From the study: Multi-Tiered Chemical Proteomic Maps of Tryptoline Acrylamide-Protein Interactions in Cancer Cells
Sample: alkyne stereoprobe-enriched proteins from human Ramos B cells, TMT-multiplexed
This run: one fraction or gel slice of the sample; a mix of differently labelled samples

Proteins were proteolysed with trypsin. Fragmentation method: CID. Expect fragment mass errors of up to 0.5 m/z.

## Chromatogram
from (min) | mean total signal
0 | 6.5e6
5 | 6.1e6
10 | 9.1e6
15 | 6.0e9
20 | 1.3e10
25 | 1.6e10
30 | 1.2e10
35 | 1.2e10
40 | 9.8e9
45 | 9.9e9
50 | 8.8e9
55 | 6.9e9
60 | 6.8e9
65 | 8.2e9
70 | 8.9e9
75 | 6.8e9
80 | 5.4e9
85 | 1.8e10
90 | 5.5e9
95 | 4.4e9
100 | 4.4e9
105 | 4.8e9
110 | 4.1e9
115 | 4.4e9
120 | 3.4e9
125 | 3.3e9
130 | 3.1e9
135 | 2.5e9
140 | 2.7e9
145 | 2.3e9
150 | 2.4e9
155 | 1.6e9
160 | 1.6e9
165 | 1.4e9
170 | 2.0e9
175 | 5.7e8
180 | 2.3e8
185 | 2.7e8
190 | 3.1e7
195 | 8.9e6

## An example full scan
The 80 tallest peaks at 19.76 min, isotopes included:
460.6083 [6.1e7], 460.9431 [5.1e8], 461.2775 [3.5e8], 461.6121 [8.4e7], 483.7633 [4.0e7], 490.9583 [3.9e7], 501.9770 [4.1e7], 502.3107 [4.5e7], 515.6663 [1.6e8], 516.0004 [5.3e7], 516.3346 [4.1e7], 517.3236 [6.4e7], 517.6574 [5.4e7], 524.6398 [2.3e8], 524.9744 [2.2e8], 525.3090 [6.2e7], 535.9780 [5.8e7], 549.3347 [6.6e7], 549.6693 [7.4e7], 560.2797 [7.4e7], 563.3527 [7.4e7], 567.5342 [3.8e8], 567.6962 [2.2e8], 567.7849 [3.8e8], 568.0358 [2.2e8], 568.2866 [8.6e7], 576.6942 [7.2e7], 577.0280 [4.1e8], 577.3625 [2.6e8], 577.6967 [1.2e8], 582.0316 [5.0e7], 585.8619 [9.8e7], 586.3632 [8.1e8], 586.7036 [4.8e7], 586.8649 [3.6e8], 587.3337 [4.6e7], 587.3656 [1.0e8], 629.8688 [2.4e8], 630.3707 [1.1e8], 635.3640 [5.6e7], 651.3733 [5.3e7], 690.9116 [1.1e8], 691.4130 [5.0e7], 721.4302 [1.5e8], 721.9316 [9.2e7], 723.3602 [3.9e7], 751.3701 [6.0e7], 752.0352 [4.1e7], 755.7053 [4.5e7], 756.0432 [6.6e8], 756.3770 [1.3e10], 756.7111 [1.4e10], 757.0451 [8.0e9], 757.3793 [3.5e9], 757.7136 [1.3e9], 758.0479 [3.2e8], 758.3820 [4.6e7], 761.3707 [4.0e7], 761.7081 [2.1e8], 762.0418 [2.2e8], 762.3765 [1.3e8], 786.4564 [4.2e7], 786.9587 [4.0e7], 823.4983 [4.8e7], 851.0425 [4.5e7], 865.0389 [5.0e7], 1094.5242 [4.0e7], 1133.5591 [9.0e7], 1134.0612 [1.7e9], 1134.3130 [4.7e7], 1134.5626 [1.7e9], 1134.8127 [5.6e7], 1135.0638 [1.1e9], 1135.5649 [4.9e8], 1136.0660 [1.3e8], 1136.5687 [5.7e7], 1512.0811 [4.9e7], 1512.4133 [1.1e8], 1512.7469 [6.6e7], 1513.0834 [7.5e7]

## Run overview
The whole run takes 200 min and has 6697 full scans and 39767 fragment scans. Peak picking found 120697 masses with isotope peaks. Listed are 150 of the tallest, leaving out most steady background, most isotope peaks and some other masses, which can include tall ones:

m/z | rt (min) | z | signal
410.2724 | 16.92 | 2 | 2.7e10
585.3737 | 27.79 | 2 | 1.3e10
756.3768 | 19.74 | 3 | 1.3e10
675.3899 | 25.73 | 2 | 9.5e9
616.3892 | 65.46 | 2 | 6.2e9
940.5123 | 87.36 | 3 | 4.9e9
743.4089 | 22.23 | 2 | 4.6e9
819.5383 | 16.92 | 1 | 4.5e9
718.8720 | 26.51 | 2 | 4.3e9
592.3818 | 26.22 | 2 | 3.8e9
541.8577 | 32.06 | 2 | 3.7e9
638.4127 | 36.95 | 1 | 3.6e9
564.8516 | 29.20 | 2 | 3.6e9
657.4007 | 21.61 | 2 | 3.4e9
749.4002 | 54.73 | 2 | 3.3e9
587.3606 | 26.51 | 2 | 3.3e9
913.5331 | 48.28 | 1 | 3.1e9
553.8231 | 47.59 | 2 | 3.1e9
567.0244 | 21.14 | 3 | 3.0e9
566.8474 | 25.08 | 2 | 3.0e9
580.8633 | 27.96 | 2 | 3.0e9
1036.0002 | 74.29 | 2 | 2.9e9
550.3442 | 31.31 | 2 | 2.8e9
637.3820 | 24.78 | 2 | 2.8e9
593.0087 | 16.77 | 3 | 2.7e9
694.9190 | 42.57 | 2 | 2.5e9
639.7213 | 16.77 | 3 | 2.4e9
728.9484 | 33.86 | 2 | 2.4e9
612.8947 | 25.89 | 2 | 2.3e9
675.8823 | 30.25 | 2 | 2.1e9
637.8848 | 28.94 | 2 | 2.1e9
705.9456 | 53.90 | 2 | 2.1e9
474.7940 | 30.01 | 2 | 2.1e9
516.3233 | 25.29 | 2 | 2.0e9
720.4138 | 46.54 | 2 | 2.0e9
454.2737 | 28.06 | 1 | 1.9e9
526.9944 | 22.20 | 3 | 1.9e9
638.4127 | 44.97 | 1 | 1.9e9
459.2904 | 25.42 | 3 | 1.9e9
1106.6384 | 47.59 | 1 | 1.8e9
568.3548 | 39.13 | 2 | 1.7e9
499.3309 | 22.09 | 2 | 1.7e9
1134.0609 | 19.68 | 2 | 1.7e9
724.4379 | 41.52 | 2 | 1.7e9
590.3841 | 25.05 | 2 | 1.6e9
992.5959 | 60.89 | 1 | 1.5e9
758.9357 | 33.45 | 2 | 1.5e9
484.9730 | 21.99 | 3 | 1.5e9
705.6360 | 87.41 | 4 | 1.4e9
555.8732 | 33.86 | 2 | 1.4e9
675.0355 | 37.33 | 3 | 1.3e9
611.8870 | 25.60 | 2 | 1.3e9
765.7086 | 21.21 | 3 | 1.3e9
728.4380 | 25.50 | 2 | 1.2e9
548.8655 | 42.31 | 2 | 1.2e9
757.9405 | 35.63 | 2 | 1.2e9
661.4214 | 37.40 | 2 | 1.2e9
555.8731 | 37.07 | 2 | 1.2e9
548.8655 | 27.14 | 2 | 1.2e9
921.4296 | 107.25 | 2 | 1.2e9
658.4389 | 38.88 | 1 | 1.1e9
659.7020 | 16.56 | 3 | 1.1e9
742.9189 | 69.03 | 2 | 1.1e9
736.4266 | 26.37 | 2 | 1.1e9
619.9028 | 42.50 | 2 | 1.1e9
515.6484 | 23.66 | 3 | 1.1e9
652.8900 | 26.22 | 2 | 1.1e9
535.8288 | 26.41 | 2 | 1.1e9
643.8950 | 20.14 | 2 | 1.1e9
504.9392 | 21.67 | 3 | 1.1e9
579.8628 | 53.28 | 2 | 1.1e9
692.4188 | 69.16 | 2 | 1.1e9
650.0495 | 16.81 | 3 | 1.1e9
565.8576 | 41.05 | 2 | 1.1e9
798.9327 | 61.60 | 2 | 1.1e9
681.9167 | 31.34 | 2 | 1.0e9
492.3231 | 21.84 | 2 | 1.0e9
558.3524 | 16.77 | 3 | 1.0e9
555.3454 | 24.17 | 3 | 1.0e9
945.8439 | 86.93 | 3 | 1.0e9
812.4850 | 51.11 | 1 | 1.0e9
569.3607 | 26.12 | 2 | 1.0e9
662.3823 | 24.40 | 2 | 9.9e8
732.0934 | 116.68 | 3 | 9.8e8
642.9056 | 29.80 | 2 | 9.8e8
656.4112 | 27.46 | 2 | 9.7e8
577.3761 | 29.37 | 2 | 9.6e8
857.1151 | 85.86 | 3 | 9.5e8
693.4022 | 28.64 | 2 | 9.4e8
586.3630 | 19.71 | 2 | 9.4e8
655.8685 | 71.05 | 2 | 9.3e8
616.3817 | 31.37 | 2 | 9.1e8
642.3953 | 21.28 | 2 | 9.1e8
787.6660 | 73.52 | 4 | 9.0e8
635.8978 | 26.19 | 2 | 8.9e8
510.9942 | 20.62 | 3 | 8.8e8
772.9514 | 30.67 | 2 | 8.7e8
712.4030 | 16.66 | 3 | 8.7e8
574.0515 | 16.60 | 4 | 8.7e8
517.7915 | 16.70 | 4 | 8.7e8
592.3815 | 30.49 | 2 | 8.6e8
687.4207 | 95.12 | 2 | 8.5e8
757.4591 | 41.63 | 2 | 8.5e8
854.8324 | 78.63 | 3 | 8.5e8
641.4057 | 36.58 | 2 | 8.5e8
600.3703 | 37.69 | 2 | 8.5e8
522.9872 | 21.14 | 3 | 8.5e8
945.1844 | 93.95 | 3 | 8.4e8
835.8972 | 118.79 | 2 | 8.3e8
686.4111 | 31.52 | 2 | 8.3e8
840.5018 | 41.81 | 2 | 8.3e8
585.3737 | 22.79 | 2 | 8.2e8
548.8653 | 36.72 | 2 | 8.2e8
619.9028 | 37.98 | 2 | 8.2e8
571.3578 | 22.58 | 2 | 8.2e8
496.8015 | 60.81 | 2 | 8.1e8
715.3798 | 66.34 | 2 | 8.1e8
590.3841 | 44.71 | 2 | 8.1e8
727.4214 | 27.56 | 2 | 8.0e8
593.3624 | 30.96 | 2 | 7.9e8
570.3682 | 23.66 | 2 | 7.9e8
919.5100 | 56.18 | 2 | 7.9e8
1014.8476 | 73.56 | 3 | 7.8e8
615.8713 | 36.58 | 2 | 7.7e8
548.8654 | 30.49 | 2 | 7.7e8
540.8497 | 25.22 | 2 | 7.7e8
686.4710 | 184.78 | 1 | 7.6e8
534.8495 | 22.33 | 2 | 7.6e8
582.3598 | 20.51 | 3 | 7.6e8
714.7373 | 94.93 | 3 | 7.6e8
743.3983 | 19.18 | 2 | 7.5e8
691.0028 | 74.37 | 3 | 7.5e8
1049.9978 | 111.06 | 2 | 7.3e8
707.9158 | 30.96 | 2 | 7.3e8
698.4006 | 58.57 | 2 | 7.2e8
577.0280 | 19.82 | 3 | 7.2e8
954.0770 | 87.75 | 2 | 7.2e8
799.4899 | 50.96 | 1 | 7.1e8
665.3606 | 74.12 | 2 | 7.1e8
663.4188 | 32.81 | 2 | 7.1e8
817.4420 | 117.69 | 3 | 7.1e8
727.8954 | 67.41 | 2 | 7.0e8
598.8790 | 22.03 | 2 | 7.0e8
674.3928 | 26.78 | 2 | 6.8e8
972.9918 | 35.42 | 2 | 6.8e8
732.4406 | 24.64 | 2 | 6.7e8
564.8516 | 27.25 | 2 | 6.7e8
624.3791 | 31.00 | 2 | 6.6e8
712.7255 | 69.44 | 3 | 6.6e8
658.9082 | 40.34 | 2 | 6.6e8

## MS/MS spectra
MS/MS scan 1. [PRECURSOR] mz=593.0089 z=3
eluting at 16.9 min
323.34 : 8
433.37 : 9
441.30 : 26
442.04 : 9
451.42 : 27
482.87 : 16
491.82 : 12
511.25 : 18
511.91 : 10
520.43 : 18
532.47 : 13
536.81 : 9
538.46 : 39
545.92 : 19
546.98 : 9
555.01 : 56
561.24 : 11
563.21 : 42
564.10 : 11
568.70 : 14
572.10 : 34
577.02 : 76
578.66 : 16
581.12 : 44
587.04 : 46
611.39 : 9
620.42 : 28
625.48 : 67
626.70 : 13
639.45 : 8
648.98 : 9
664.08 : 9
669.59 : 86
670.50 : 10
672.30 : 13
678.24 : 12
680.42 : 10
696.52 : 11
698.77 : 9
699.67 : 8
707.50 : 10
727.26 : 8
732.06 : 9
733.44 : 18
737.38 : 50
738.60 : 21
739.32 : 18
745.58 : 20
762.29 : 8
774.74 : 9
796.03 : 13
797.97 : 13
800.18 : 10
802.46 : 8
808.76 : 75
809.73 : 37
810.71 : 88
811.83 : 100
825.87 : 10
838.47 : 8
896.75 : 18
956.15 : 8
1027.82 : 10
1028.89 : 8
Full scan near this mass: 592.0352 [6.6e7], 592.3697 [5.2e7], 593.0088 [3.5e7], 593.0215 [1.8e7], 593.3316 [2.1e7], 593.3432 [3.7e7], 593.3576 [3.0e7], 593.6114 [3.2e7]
Fragment annotation: y1 +K[+304.2071] 451.42, y2 +S 538.46, y3 +S 625.48, y8++ 555.01, b1 +[+304.2071]-Q 433.37, b2 +V 532.47, b3 +H 669.59, b5++ +PD 441.30, b6++ +T 491.82, b8++ +GI 577.02, b9++ +S 620.42, b7++ or y2-H2O 520.43, b10++ or y10-H2O++ 664.08, prec-H2O+++ 587.04, b3 M+1 670.50
Putative peptide: [+304.2071]-QVHPDTGISSK[+304.2071]
Estimated probability: 99%
Source protein: Histone H2B type 3-B (H2BC26, Q8N257) (or a close relative)

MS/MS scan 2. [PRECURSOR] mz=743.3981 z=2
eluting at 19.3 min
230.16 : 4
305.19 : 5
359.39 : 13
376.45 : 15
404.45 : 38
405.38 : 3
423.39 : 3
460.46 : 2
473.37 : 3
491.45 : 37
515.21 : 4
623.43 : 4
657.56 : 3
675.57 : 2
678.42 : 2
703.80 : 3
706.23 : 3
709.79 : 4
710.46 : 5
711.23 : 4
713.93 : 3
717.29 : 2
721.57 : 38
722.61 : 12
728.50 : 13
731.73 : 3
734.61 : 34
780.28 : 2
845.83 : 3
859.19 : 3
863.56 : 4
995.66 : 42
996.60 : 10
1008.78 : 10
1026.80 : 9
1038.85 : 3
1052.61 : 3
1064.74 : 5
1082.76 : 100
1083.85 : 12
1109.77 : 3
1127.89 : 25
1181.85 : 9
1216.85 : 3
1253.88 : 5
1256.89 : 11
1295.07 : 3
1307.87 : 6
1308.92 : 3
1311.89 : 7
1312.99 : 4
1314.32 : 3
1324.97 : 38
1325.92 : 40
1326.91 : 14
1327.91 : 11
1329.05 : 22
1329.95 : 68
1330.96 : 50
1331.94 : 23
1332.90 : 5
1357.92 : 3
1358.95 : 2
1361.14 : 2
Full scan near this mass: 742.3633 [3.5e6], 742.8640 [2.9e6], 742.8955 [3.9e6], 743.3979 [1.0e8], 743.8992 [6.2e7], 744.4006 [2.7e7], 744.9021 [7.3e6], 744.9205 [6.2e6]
Fragment annotation: y3 +PSR 359.39, y4 +T 460.46, y5 +Y 623.43, y6 +S 710.46, y9 +PST 995.66, y10 +S 1082.76, b1 +[+304.2071]-V 404.45, b2 +S 491.45, b4 +PS 675.57, b6 +TS 863.56, b7 +Y 1026.80, b8 +T 1127.89, b10 +PS 1311.89, y10-H2O 1064.74, b2-H2O 473.37, b4-H2O 657.56, b7-H2O 1008.78, b8-H2O 1109.77, a1 376.45, prec-H2O++ 734.61, b1 M+1 405.38, y9 M+1 996.60, y10 M+1 1083.85, b10 M+1 1312.99
Putative peptide: [+304.2071]-VSPSTSYTPSR
Estimated probability: 99%
Source protein: Mini-chromosome maintenance complex-binding protein (MCMBP, Q9BTE3)

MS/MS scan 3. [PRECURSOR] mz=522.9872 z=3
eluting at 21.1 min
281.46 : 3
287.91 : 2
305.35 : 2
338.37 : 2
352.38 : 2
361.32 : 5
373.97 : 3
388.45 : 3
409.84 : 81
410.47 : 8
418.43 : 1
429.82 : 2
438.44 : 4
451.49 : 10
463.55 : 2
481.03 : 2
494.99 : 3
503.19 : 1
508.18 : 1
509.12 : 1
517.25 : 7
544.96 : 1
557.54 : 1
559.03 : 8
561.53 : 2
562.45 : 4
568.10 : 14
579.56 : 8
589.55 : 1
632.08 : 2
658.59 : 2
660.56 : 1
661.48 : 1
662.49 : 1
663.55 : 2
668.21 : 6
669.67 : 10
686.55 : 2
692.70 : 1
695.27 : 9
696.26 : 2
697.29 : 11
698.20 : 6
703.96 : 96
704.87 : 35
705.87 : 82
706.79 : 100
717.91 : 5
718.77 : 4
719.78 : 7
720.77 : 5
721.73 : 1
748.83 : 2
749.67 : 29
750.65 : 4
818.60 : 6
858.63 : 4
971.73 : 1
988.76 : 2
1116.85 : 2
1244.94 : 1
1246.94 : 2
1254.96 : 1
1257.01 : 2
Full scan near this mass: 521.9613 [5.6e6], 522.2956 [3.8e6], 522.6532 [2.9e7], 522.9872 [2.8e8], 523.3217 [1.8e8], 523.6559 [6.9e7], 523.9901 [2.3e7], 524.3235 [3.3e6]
Fragment annotation: y1 +K[+304.2071] 451.49, y2 +Q 579.56, y4 +GI 749.67, b4 818.60, b4++ 409.84, b5++ +G 438.44, b6++ +I 494.99, b7++ +Q 559.03, y2-NH3 562.45, b5-NH3 858.63, prec-H2O+++ 517.25, y4 M+1 750.65
Putative peptide: [+304.2071]-LREDGIQK[+304.2071]
Estimated probability: 99%
Source protein: AH receptor-interacting protein (AIP, O00170)

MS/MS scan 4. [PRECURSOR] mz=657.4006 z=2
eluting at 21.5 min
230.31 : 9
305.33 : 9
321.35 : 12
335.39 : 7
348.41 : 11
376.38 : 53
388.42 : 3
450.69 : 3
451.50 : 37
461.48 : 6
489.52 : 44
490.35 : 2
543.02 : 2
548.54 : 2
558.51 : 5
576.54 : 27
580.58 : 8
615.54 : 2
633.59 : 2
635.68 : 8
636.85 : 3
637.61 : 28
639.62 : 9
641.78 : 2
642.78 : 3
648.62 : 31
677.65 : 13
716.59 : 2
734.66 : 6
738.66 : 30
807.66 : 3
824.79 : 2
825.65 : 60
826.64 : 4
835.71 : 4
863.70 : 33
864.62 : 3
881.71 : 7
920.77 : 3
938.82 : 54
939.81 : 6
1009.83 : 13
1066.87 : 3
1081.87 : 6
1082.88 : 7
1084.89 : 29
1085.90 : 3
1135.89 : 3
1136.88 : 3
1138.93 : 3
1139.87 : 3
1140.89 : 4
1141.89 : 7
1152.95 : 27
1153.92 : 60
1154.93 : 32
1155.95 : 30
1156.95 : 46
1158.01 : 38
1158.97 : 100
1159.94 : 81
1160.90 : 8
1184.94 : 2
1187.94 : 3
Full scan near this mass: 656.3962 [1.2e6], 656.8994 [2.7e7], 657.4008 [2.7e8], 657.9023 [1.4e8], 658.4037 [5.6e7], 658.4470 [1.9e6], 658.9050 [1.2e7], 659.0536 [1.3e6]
Fragment annotation: y1 +K[+304.2071] 451.50, y2 +E 580.58, y3 +G 637.61, y4 +T 738.66, y5 +S 825.65, y6 +L 938.82, b1 +[+304.2071]-A 376.38, b2 +L 489.52, b3 +S 576.54, b4 +T 677.65, b5 +G 734.66, b6 +E 863.70, y5-H2O 807.66, y6-H2O 920.77, b3-H2O 558.51, b5-H2O 716.59, a1 348.41, a2 461.48, a3 548.54, a6 835.71, prec-H2O++ 648.62, b2 M+1 490.35, y5 M+1 826.64, b6 M+1 864.62, y6 M+1 939.81
Putative peptide: [+304.2071]-ALSTGEK[+304.2071]
Estimated probability: 99%
Source protein: Peptidyl-prolyl cis-trans isomerase A (PPIA, P62937) (or a close relative)

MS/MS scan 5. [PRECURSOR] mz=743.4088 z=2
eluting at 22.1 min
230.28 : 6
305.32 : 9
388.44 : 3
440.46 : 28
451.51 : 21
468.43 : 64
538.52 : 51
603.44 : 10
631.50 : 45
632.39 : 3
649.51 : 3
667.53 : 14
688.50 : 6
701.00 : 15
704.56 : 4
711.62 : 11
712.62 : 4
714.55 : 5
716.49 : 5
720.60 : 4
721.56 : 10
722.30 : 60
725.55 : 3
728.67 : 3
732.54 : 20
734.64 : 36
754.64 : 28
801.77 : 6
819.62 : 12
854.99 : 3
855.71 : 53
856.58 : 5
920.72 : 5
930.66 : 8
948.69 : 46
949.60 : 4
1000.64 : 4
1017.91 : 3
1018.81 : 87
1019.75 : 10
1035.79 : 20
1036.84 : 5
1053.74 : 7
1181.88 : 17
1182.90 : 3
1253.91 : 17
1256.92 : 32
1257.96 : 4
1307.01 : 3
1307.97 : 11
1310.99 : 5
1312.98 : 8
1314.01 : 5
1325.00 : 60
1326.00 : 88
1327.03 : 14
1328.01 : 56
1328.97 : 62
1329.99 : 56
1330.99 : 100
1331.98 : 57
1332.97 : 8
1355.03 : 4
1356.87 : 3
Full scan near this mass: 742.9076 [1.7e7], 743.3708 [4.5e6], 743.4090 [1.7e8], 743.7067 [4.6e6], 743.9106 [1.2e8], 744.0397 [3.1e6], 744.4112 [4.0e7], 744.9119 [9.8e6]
Fragment annotation: y1 +K[+304.2071] 451.51, y2 +S 538.52, y3 +E 667.53, y4 +S 754.64, y5 +T 855.71, y6 +Y 1018.81, b1 +[+304.2071]-Y 468.43, b2 +Y 631.50, b3 +T 732.54, b4 +S 819.62, b5 +E 948.69, b6 +S 1035.79, y3-H2O 649.51, y6-H2O 1000.64, b3-H2O 714.55, b5-H2O 930.66, a1 440.46, a2 603.44, a3 704.56, a5 920.72, prec-H2O++ 734.64, b2 M+1 632.39, y5 M+1 856.58, b5 M+1 949.60, y6 M+1 1019.75, b6 M+1 1036.84
Putative peptide: [+304.2071]-YYTSESK[+304.2071]
Estimated probability: 99%
Source protein: Cytochrome b5 type B (CYB5B, O43169)

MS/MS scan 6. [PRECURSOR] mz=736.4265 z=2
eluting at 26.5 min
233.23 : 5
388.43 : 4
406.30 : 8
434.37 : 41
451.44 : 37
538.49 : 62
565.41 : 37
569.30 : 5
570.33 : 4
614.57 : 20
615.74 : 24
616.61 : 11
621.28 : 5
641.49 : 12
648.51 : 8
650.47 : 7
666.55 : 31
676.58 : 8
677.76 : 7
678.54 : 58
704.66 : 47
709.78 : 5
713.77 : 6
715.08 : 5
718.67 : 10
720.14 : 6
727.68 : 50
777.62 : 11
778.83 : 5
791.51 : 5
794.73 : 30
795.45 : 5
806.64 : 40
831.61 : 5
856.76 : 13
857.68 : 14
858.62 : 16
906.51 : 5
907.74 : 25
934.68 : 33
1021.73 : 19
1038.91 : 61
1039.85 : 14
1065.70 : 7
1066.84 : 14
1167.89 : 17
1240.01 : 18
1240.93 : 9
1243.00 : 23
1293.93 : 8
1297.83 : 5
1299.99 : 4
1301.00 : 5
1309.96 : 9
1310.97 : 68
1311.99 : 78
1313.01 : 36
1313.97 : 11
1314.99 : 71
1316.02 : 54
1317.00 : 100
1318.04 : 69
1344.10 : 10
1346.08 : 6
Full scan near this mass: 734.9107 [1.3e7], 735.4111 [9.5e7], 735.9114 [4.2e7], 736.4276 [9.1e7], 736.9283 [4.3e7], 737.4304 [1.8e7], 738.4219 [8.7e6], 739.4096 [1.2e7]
Fragment annotation: y1 +K[+304.2071] 451.44, y2 +S 538.49, y3 +Q 666.55, y4 +Q 794.73, y5 +L 907.74, y6 +M 1038.91, b1 +[+304.2071]-E 434.37, b2 +M 565.41, b3 +L 678.54, b4 +Q 806.64, b5 +Q 934.68, b6 +S 1021.73, y3-H2O 648.51, y4-NH3 777.62, a1 406.30, a3 650.47, prec-H2O++ 727.68, y6 M+1 1039.85
Putative peptide: [+304.2071]-EMLQQSK[+304.2071]
Estimated probability: 99%
Source protein: Heat shock protein HSP 90-beta (HSP90AB1, P08238) (or a close relative)

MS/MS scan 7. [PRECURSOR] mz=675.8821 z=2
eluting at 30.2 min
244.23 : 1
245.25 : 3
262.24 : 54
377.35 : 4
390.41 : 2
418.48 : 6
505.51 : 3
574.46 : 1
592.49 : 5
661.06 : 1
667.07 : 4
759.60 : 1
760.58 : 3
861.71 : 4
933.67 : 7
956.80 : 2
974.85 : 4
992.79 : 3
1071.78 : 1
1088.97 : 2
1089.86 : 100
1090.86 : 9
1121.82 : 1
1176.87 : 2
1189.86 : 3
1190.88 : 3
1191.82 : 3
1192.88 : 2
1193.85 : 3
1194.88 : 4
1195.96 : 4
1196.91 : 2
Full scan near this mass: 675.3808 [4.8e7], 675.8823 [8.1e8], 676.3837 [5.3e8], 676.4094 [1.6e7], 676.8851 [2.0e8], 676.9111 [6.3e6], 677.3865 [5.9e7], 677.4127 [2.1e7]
Fragment annotation: y2 +SR 262.24, y3 +N[+0.9840] 377.35, y7 759.60, y9 +SS 933.67, b1 +[+304.2071]-L 418.48, b2 +S 505.51, b3 +S 592.49, b5 +PA 760.58, b6 +T 861.71, b7 +L 974.85, b8 +N[+0.9840] 1089.86, b9 +S 1176.87, y2-NH3 245.25, b7-H2O 956.80, b8-H2O 1071.78, prec-H2O++ 667.07, b8 M+1 1090.86
Putative peptide: [+304.2071]-LSSPATLN[+0.9840]SR
Estimated probability: 99%
Source protein: Trypsin (P00761, Sus scrofa), a common contaminant

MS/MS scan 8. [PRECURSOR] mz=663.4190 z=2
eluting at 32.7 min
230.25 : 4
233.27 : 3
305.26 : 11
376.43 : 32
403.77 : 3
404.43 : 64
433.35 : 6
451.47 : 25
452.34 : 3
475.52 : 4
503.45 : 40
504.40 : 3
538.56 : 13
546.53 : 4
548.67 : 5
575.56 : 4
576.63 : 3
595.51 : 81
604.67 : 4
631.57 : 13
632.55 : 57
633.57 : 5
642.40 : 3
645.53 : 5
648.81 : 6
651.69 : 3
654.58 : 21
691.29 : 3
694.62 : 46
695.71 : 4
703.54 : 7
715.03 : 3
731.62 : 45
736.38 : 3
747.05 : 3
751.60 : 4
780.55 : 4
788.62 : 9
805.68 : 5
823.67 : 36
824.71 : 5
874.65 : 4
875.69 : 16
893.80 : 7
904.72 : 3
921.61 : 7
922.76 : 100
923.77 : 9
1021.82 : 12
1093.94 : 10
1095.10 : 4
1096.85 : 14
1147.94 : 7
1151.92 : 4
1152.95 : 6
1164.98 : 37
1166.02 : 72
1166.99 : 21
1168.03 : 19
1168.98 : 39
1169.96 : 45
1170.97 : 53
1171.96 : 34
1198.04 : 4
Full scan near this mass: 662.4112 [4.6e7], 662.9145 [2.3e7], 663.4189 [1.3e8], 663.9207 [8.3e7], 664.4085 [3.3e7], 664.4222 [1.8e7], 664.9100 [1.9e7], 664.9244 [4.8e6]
Fragment annotation: y1 +K[+304.2071] 451.47, y2 +S 538.56, y3 +G 595.51, y4 +V 694.62, y5 +E 823.67, y6 +V 922.76, b1 +[+304.2071]-V 404.43, b2 +V 503.45, b3 +E 632.55, b4 +V 731.62, b5 +G 788.62, b6 +S 875.69, y5-H2O 805.68, y6-H2O 904.72, a1 376.43, a2 475.52, a3 604.67, prec-H2O++ 654.58, y1 M+1 452.34, b2 M+1 504.40, b3 M+1 633.57, y4 M+1 695.71, y5 M+1 824.71, y6 M+1 923.77
Putative peptide: [+304.2071]-VVEVGSK[+304.2071]
Estimated probability: 99%
Source protein: Pyruvate kinase PKM (PKM, P14618)

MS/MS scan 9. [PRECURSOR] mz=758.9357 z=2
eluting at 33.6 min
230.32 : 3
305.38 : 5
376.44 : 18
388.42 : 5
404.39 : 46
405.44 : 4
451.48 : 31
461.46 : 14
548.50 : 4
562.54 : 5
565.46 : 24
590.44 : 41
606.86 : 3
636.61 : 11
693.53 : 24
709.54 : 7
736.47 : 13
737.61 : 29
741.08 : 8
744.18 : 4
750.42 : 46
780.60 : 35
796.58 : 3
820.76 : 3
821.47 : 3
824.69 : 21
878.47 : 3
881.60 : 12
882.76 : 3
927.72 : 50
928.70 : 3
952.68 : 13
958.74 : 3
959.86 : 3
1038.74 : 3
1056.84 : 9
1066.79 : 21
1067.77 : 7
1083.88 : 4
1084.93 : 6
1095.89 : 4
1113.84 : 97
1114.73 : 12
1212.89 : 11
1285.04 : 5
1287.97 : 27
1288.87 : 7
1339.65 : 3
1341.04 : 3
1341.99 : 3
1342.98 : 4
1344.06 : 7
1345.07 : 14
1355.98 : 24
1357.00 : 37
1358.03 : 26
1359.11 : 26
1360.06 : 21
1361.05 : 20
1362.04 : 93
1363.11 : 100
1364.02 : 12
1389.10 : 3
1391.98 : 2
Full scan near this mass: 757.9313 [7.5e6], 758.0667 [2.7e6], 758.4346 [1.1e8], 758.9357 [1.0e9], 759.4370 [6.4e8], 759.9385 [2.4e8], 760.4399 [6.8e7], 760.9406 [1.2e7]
Fragment annotation: y1 +K[+304.2071] 451.48, y2 +N 565.46, y3 +A 636.61, y4 +G 693.53, y5 +S 780.60, y6 +F 927.72, y7 +E 1056.84, y8 +G 1113.84, b1 +[+304.2071]-V 404.39, b2 +G 461.46, b3 +E 590.44, b4 +F 737.61, b5 +S 824.69, b6 +G 881.60, b7 +A 952.68, b8 +N 1066.79, a1 376.44, a3 562.54, a4 709.54, a5 796.58, prec-H2O++ 750.42, b1 M+1 405.44, b6 M+1 882.76, y6 M+1 928.70, b8 M+1 1067.77, y8 M+1 1114.73
Putative peptide: [+304.2071]-VGEFSGANK[+304.2071]
Estimated probability: 99%
Source protein: Thioredoxin (TXN, P10599)

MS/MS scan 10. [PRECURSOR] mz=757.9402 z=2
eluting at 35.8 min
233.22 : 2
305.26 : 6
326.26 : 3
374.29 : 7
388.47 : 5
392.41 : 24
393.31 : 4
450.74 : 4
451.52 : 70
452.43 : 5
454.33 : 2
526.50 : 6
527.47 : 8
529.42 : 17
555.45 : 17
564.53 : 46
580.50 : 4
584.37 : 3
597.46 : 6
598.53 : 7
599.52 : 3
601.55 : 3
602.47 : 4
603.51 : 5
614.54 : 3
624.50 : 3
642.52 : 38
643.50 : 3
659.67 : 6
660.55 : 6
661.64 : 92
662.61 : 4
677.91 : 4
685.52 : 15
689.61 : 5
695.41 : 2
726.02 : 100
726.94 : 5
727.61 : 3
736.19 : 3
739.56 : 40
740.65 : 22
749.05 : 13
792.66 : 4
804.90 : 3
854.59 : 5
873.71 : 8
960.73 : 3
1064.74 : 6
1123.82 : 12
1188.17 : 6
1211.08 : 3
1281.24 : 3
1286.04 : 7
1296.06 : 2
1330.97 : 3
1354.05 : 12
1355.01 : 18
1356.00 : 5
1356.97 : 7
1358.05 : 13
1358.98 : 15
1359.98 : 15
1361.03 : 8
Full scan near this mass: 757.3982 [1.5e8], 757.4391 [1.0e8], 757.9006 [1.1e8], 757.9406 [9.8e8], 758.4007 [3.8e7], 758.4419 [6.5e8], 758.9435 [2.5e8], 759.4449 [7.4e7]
Fragment annotation: y1 +K[+304.2071] 451.52, y2 +L 564.53, y3 +P 661.64, y5 +DP 873.71, y6 +S 960.73, y7 +Y 1123.82, b1 +[+304.2071]-S 392.41, b2 +Y 555.45, b3 +S 642.52, b5 +DP 854.59, b7 +PL 1064.74, b3-H2O 624.50, b4-H2O 739.56, a2 527.47, a3 614.54, prec-H2O++ 749.05, b1 M+1 393.31, y1 M+1 452.43, b3 M+1 643.50, y3 M+1 662.61, b4-H2O M+1 740.65
Putative peptide: [+304.2071]-SYSDPPLK[+304.2071]
Estimated probability: 99%
Source protein: Heterogeneous nuclear ribonucleoprotein F (HNRNPF, P52597)

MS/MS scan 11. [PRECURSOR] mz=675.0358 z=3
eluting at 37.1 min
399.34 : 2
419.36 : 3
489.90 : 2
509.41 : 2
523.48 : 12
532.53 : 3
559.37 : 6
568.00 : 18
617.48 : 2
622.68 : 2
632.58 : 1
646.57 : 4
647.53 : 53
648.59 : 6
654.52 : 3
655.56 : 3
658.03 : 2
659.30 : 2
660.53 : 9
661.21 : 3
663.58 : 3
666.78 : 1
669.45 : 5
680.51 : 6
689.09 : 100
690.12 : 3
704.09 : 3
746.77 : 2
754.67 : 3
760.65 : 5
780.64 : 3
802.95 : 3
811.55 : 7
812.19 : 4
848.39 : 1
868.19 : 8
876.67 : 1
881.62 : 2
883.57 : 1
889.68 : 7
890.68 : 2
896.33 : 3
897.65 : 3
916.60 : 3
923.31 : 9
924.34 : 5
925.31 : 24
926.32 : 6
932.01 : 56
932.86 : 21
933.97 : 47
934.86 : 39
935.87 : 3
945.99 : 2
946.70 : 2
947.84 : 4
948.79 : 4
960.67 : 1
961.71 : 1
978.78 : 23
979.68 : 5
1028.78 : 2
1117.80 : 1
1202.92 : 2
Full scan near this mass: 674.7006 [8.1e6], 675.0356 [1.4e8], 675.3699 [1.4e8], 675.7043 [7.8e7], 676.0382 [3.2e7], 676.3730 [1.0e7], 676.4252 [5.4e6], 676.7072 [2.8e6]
Fragment annotation: y6 780.64, y7 +T 881.62, y8 +P 978.78, y8++ 489.90, y9++ +R 568.00, y11++ +IE 689.09, y12++ +D 746.77, b1 +[+304.2071]-N 419.36, b2 +L 532.53, b3 +D 647.53, b4 +I 760.65, b5 +E 889.68, b6++ +R 523.48, b8++ +PT 622.68, b9++ +Y 704.09, b10++ +T 754.67, b11++ +N 811.55, b12++ +L 868.19, b13++ +N 925.31, b6-NH3 1028.78, b3 M+1 648.59, b5 M+1 890.68, y8 M+1 979.68
Putative peptide: [+304.2071]-NLDIERPTYTNLNR
Estimated probability: 99%
Source protein: Tubulin alpha-1A chain (TUBA1A, Q71U36) (or a close relative)

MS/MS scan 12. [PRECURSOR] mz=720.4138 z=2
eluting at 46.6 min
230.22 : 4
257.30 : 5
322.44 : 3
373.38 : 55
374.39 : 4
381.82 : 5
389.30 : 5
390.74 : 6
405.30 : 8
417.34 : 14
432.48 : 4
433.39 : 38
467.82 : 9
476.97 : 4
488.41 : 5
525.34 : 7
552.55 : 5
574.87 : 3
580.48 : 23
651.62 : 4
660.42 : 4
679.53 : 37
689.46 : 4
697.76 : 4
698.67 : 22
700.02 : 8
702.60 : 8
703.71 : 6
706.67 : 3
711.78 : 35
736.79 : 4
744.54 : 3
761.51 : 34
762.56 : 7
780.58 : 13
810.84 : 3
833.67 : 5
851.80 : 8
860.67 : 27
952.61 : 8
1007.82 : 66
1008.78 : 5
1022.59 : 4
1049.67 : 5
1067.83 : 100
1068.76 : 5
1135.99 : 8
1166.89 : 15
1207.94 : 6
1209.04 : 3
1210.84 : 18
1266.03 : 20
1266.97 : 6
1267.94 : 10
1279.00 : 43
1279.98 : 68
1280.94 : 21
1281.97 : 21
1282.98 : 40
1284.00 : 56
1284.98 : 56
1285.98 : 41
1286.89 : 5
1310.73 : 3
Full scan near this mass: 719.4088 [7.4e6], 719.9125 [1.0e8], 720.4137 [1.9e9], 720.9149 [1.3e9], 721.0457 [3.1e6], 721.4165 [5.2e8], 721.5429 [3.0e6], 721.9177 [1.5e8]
Fragment annotation: y3 +VVR 373.38, y4 +D 488.41, y6 +AT 660.42, y7 +T 761.51, y8 +V 860.67, y9 +F 1007.82, b1 +[+304.2071]-Q 433.39, b2 +F 580.48, b3 +V 679.53, b4 +T 780.58, b5 +A 851.80, b6 +T 952.61, b7 +D 1067.83, b8 +V 1166.89, b9 +V 1266.03, y2-NH3 257.30, y7-NH3 744.54, b5-H2O 833.67, b7-H2O 1049.67, a2 552.55, a3 651.62, prec-H2O++ 711.78, y3 M+1 374.39, y9 M+1 1008.78, b7 M+1 1068.76, b9 M+1 1266.97
Putative peptide: [+304.2071]-QFVTATDVVR
Estimated probability: 99%
Source protein: Plastin-2 (LCP1, P13796)

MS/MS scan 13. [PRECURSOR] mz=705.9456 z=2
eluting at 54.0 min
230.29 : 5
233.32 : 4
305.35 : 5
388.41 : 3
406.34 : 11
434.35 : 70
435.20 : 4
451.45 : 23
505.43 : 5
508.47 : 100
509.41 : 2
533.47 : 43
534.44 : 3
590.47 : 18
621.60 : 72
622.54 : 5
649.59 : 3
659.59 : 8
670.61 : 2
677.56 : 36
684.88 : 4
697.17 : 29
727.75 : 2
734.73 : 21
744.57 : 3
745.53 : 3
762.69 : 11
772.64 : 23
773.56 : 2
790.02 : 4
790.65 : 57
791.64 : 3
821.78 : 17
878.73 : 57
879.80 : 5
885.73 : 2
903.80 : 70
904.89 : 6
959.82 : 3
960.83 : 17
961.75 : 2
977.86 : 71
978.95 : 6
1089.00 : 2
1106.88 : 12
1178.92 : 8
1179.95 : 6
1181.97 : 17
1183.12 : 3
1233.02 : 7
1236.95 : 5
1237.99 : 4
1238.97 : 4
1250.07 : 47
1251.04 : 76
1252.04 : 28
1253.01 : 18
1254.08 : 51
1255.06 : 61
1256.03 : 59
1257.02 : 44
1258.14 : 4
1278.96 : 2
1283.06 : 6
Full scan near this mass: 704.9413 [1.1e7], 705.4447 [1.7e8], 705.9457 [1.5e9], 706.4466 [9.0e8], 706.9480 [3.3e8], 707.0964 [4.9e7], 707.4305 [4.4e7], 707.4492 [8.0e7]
Fragment annotation: y1 +K[+304.2071] 451.45, y2 +G 508.47, y3 +I 621.60, y4 +I 734.73, y5 +S 821.78, y6 +G 878.73, y7 +V 977.86, b1 +[+304.2071]-E 434.35, b2 +V 533.47, b3 +G 590.47, b4 +S 677.56, b5 +I 790.65, b6 +I 903.80, b7 +G 960.83, y7-H2O 959.82, b4-H2O 659.59, b5-H2O 772.64, b6-H2O 885.73, a1 406.34, a2 505.43, a4 649.59, a5 762.69, prec-H2O++ 697.17, b1 M+1 435.20, y2 M+1 509.41, b2 M+1 534.44, y3 M+1 622.54, b5-H2O M+1 773.56, b5 M+1 791.64, y6 M+1 879.80, b6 M+1 904.89, b7 M+1 961.75, y7 M+1 978.95
Putative peptide: [+304.2071]-EVGSIIGK[+304.2071]
Estimated probability: 99%
Source protein: Poly(rC)-binding protein 1 (PCBP1, Q15365) (or a close relative)

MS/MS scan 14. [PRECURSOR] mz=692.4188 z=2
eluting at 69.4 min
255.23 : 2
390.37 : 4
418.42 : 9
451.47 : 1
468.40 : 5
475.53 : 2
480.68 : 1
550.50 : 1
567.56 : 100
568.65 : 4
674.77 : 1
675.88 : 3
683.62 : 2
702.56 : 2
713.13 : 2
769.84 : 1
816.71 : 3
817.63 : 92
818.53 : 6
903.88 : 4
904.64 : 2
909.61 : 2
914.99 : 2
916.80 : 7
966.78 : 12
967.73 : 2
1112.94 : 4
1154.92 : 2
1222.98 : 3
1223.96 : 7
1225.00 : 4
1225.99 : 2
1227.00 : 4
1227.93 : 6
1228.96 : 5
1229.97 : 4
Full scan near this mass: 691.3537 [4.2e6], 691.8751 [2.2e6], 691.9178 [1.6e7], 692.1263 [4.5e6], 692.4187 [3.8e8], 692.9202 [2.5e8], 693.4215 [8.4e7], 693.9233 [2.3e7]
Fragment annotation: y4 468.40, y5 +V 567.56, y9 909.61, y10 +G 966.78, b1 +[+304.2071]-I 418.42, b5 702.56, b6 +D 817.63, b7 +V 916.80, b9 +PV 1112.94, y2-NH3 255.23, a1 390.37, y5 M+1 568.65, b6 M+1 818.53, y10 M+1 967.73
Putative peptide: [+304.2071]-IGGGIDVPVPR
Estimated probability: 99%
Source protein: Far upstream element-binding protein 2 (KHSRP, Q92945)

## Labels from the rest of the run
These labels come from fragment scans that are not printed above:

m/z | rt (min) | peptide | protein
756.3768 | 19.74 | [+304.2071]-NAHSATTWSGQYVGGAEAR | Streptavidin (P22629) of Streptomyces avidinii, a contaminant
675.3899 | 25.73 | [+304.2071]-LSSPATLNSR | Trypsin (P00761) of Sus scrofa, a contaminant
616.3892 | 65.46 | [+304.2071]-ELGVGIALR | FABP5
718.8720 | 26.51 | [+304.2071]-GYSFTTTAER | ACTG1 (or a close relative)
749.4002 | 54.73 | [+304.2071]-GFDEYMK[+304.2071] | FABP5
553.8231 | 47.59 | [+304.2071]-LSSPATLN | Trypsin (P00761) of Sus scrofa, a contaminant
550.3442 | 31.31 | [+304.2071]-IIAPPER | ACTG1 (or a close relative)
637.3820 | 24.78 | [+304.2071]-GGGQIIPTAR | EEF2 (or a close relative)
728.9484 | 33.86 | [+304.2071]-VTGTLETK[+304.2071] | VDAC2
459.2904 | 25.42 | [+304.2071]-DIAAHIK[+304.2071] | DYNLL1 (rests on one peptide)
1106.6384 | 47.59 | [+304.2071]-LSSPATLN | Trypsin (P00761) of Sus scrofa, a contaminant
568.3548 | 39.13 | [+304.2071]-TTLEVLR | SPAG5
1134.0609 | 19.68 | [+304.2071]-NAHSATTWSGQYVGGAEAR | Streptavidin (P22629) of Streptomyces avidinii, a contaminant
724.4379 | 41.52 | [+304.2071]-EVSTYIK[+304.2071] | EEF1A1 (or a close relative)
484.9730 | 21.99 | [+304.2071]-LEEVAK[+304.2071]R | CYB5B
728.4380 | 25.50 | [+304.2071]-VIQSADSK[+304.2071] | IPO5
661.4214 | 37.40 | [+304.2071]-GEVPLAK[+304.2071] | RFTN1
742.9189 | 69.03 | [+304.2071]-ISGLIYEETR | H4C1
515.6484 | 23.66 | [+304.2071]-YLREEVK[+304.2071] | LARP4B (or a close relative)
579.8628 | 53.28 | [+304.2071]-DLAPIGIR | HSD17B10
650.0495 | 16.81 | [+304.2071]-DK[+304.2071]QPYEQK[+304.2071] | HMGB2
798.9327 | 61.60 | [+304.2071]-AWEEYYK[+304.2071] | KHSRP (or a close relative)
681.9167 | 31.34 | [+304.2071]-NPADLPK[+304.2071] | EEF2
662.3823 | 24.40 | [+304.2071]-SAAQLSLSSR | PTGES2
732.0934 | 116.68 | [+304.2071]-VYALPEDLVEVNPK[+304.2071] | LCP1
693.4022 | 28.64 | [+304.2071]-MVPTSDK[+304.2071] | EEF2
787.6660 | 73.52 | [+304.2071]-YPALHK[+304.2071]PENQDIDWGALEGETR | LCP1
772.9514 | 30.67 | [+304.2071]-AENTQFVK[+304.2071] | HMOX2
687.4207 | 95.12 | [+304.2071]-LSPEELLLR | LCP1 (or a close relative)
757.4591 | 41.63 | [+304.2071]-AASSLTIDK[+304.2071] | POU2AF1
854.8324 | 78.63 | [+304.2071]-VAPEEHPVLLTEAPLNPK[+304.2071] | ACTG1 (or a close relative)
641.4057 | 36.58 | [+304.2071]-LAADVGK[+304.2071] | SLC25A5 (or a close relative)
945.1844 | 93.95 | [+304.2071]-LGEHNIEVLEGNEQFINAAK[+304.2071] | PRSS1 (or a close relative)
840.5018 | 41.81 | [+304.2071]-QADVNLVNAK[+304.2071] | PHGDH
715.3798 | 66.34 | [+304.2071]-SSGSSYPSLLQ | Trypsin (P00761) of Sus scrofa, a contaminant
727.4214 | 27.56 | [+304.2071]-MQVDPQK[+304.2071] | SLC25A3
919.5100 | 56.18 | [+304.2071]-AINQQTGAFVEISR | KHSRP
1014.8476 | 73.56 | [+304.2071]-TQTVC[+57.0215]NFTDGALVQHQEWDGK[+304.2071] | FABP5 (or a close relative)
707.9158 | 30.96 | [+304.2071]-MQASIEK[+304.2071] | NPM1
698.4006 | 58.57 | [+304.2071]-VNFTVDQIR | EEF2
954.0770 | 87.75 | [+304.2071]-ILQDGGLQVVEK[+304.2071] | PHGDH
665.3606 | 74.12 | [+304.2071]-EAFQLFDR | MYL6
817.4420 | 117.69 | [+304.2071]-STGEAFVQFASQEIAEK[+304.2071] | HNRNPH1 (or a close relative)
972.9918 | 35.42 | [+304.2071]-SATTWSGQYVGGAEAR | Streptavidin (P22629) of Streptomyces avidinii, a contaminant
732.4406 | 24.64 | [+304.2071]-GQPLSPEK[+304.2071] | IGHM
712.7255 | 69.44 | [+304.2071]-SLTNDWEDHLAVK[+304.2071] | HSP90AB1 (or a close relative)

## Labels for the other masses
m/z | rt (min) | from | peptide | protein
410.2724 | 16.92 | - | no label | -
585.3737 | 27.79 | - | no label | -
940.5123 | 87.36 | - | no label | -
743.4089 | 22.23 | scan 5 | [+304.2071]-YYTSESK[+304.2071] | CYB5B
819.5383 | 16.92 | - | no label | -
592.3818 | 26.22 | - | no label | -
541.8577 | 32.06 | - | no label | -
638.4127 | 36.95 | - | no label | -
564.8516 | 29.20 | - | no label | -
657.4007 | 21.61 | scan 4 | [+304.2071]-ALSTGEK[+304.2071] | PPIA (or a close relative)
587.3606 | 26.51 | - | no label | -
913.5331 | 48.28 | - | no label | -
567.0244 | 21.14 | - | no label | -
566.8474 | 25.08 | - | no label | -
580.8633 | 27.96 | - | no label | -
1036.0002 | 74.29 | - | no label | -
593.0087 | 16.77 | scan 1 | [+304.2071]-QVHPDTGISSK[+304.2071] | H2BC26 (or a close relative)
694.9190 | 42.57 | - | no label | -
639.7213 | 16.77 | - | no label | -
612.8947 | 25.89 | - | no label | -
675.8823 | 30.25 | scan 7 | [+304.2071]-LSSPATLN[+0.9840]SR | Trypsin (P00761) of Sus scrofa, a contaminant
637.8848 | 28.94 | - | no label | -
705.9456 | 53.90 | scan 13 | [+304.2071]-EVGSIIGK[+304.2071] | PCBP1 (or a close relative)
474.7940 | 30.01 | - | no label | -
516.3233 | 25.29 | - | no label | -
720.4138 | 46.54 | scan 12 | [+304.2071]-QFVTATDVVR | LCP1
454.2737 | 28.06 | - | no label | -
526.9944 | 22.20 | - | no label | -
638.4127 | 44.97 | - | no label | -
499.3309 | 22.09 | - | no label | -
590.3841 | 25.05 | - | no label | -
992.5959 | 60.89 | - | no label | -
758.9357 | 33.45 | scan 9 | [+304.2071]-VGEFSGANK[+304.2071] | TXN
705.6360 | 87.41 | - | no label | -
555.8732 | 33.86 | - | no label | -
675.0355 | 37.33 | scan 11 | [+304.2071]-NLDIERPTYTNLNR | TUBA1A (or a close relative)
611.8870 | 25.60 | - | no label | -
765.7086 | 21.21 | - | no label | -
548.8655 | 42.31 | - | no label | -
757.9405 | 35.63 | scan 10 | [+304.2071]-SYSDPPLK[+304.2071] | HNRNPF
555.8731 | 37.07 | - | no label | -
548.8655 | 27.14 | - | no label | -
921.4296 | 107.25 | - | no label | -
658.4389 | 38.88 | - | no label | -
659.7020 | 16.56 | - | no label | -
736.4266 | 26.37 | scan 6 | [+304.2071]-EMLQQSK[+304.2071] | HSP90AB1 (or a close relative)
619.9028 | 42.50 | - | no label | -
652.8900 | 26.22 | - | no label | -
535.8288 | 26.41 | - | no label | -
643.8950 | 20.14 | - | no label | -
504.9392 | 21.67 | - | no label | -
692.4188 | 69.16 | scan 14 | [+304.2071]-IGGGIDVPVPR | KHSRP
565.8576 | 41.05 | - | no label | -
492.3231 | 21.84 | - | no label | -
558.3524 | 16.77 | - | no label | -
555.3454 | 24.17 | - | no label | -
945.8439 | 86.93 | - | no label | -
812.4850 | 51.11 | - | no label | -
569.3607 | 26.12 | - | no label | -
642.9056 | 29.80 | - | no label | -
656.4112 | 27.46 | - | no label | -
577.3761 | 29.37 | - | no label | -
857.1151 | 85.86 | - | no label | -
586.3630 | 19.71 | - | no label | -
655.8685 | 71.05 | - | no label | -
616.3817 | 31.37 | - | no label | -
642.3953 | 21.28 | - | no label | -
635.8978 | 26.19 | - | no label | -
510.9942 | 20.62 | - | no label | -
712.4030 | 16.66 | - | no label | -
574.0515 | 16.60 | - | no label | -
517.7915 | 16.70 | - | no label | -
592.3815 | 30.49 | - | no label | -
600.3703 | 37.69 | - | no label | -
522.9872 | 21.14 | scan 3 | [+304.2071]-LREDGIQK[+304.2071] | AIP
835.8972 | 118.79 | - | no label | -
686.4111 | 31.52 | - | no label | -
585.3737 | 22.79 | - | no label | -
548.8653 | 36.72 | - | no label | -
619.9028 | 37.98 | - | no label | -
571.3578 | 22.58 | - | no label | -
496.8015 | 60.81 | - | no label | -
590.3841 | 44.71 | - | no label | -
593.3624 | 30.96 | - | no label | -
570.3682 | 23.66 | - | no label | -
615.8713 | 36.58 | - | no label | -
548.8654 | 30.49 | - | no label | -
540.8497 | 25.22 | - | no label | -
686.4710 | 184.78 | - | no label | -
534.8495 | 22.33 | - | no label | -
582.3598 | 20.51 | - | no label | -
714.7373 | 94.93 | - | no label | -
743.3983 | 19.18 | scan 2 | [+304.2071]-VSPSTSYTPSR | MCMBP
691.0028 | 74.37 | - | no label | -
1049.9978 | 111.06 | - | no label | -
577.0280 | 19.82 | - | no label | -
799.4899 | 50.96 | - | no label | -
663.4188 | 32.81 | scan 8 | [+304.2071]-VVEVGSK[+304.2071] | PKM
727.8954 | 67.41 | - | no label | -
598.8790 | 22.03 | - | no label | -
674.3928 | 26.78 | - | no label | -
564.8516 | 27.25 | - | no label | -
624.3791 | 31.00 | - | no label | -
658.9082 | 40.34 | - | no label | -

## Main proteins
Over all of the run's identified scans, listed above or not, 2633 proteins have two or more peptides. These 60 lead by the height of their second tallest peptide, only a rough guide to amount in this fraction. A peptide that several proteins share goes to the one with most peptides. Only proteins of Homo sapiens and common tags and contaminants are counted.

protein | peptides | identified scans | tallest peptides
Fatty acid-binding protein 5 (FABP5, Q01469) | 13 | 107 | 6.2e9 3.3e9 7.8e8
Trypsin (P00761, Sus scrofa), a common contaminant | 16 | 125 | 9.5e9 3.1e9 1.0e9
Actin, cytoplasmic 2 (ACTG1, P63261) (or a close relative) | 14 | 53 | 4.3e9 2.8e9 8.5e8
Cytochrome b5 type B (CYB5B, O43169) | 2 | 5 | 4.6e9 1.5e9
Tubulin alpha-1A chain (TUBA1A, Q71U36) (or a close relative) | 15 | 125 | 1.3e9 1.1e9 4.0e8
Far upstream element-binding protein 2 (KHSRP, Q92945) | 22 | 80 | 1.1e9 1.1e9 7.9e8
Elongation factor 2 (EEF2, P13639) | 26 | 73 | 2.8e9 1.0e9 9.4e8
Importin-5 (IPO5, O00410) | 17 | 36 | 1.2e9 1.0e9 2.3e8
Plastin-2 (LCP1, P13796) | 24 | 89 | 2.0e9 9.8e8 9.0e8
Peroxiredoxin-1 (PRDX1, Q06830) | 6 | 13 | 1.5e9 8.6e8 1.7e8
D-3-phosphoglycerate dehydrogenase (PHGDH, O43175) | 17 | 57 | 8.3e8 7.6e8 7.2e8
Streptavidin (P22629, Streptomyces avidinii), a common contaminant | 20 | 205 | 1.3e10 6.8e8 5.7e8
Heat shock protein HSP 90-beta (HSP90AB1, P08238) | 17 | 43 | 1.1e9 6.6e8 1.4e8
AH receptor-interacting protein (AIP, O00170) | 9 | 17 | 8.5e8 6.5e8 3.6e8
Cell cycle exit and neuronal differentiation protein 1 (CEND1, Q8N111) | 4 | 11 | 6.5e8 6.4e8 4.2e8
Peptidyl-prolyl cis-trans isomerase A (PPIA, P62937) | 8 | 19 | 3.4e9 6.0e8 4.2e8
ATP-citrate synthase (ACLY, P53396) | 24 | 53 | 6.0e8 5.5e8 4.1e8
Immunoglobulin heavy constant mu (IGHM, P01871) | 11 | 27 | 6.7e8 5.1e8 3.2e8
Asparagine synthetase [glutamine-hydrolyzing] (ASNS, P08243) | 12 | 64 | 5.5e8 4.9e8 4.4e8
Programmed cell death 6-interacting protein (PDCD6IP, Q8WUM4) | 28 | 51 | 5.6e8 4.6e8 4.0e8
Raftlin (RFTN1, Q14699) | 4 | 10 | 1.2e9 4.6e8 4.3e8
Myosin light polypeptide 6 (MYL6, P60660) | 4 | 8 | 7.1e8 4.3e8 9.5e7
Thioredoxin (TXN, P10599) | 4 | 10 | 1.5e9 4.2e8 1.7e8
Adenosylhomocysteinase (AHCY, P23526) | 12 | 32 | 5.0e8 4.0e8 1.7e8
Proteasome activator complex subunit 2 (PSME2, Q9UL46) | 9 | 17 | 4.4e8 3.9e8 5.0e7
Condensin complex subunit 1 (NCAPD2, Q15021) | 31 | 50 | 5.9e8 3.8e8 2.0e8
Elongation factor 1-gamma (EEF1G, P26641) | 10 | 18 | 4.4e8 3.7e8 1.4e8
Solute carrier family 25 member 3 (SLC25A3, Q00325) | 5 | 14 | 8.0e8 3.7e8 7.8e7
Putative neutrophil cytosol factor 1B (NCF1B, A6NI72) (or a close relative) | 8 | 8 | 3.8e8 3.7e8 3.5e8
Acetyl-CoA carboxylase 1 (ACACA, Q13085) | 50 | 76 | 4.0e8 3.6e8 3.3e8
ATP-dependent 6-phosphofructokinase, platelet type (PFKP, Q01813) | 17 | 28 | 3.7e8 3.6e8 2.6e8
Heterogeneous nuclear ribonucleoprotein H (HNRNPH1, P31943) | 12 | 41 | 7.1e8 3.4e8 2.1e8
Lamina-associated polypeptide 2, isoform alpha (TMPO, P42166) | 18 | 39 | 6.4e8 3.4e8 2.3e8
Heterogeneous nuclear ribonucleoprotein L (HNRNPL, P14866) | 11 | 33 | 3.7e8 3.4e8 2.3e8
Ubiquitin carboxyl-terminal hydrolase isozyme L1 (UCHL1, P09936) | 5 | 11 | 3.5e8 3.4e8 9.1e7
Non-selective voltage-gated ion channel VDAC3 (VDAC3, Q9Y277) | 5 | 55 | 5.0e8 3.3e8 9.8e7
Keratin, type I cytoskeletal 10 (KRT10, P13645), a common contaminant | 15 | 34 | 3.5e8 3.3e8 2.8e8
Ribonucleoside-diphosphate reductase large subunit (RRM1, P23921) | 12 | 20 | 4.6e8 3.2e8 1.4e8
Heterogeneous nuclear ribonucleoprotein F (HNRNPF, P52597) | 9 | 37 | 1.2e9 3.1e8 2.2e8
Poly(rC)-binding protein 1 (PCBP1, Q15365) | 12 | 43 | 2.1e9 2.9e8 1.6e8
Inosine-5'-monophosphate dehydrogenase 2 (IMPDH2, P12268) | 14 | 23 | 4.9e8 2.8e8 2.1e8
Protein disulfide-isomerase A3 (PDIA3, P30101) | 10 | 19 | 3.6e8 2.8e8 2.0e8
Mitochondrial carrier homolog 2 (MTCH2, Q9Y6C9) | 4 | 6 | 3.4e8 2.8e8 3.2e7
Pyruvate kinase PKM (PKM, P14618) | 15 | 38 | 7.1e8 2.7e8 2.2e8
Monofunctional C1-tetrahydrofolate synthase, mitochondrial (MTHFD1L, Q6UB35) | 18 | 26 | 2.8e8 2.7e8 2.3e8
Cofilin-1 (CFL1, P23528) | 7 | 18 | 4.7e8 2.7e8 2.5e8
Calponin-2 (CNN2, Q99439) | 5 | 9 | 2.8e8 2.7e8 1.2e8
Coronin-1A (CORO1A, P31146) | 12 | 20 | 3.4e8 2.6e8 1.4e8
Branched-chain-amino-acid aminotransferase, cytosolic (BCAT1, P54687) | 7 | 19 | 4.4e8 2.6e8 1.3e8
T-complex protein 1 subunit theta (CCT8, P50990) | 17 | 26 | 3.6e8 2.5e8 1.2e8
Tyrosine-protein kinase BTK (BTK, Q06187) | 18 | 34 | 3.4e8 2.4e8 2.1e8
Heterogeneous nuclear ribonucleoprotein M (HNRNPM, P52272) | 16 | 31 | 5.1e8 2.4e8 1.1e8
HLA class II histocompatibility antigen gamma chain (CD74, P04233) | 6 | 31 | 4.0e8 2.4e8 2.3e8
Fatty acid synthase (FASN, P49327) | 43 | 65 | 2.5e8 2.3e8 2.2e8
Engulfment and cell motility protein 1 (ELMO1, Q92556) | 14 | 21 | 2.6e8 2.3e8 1.9e8
Alpha-enolase (ENO1, P06733) | 12 | 17 | 5.5e8 2.3e8 1.6e8
Prostaglandin E synthase 2 (PTGES2, Q9H7Z7) | 9 | 15 | 9.9e8 2.3e8 1.2e8
Ena/VASP-like protein (EVL, Q9UI08) | 8 | 15 | 4.3e8 2.3e8 6.7e7
L-lactate dehydrogenase A chain (LDHA, P00338) | 9 | 13 | 3.0e8 2.3e8 2.1e8
ADP-ribosylation factor-binding protein GGA2 (GGA2, Q9UJY4) | 7 | 10 | 3.8e8 2.3e8 2.8e7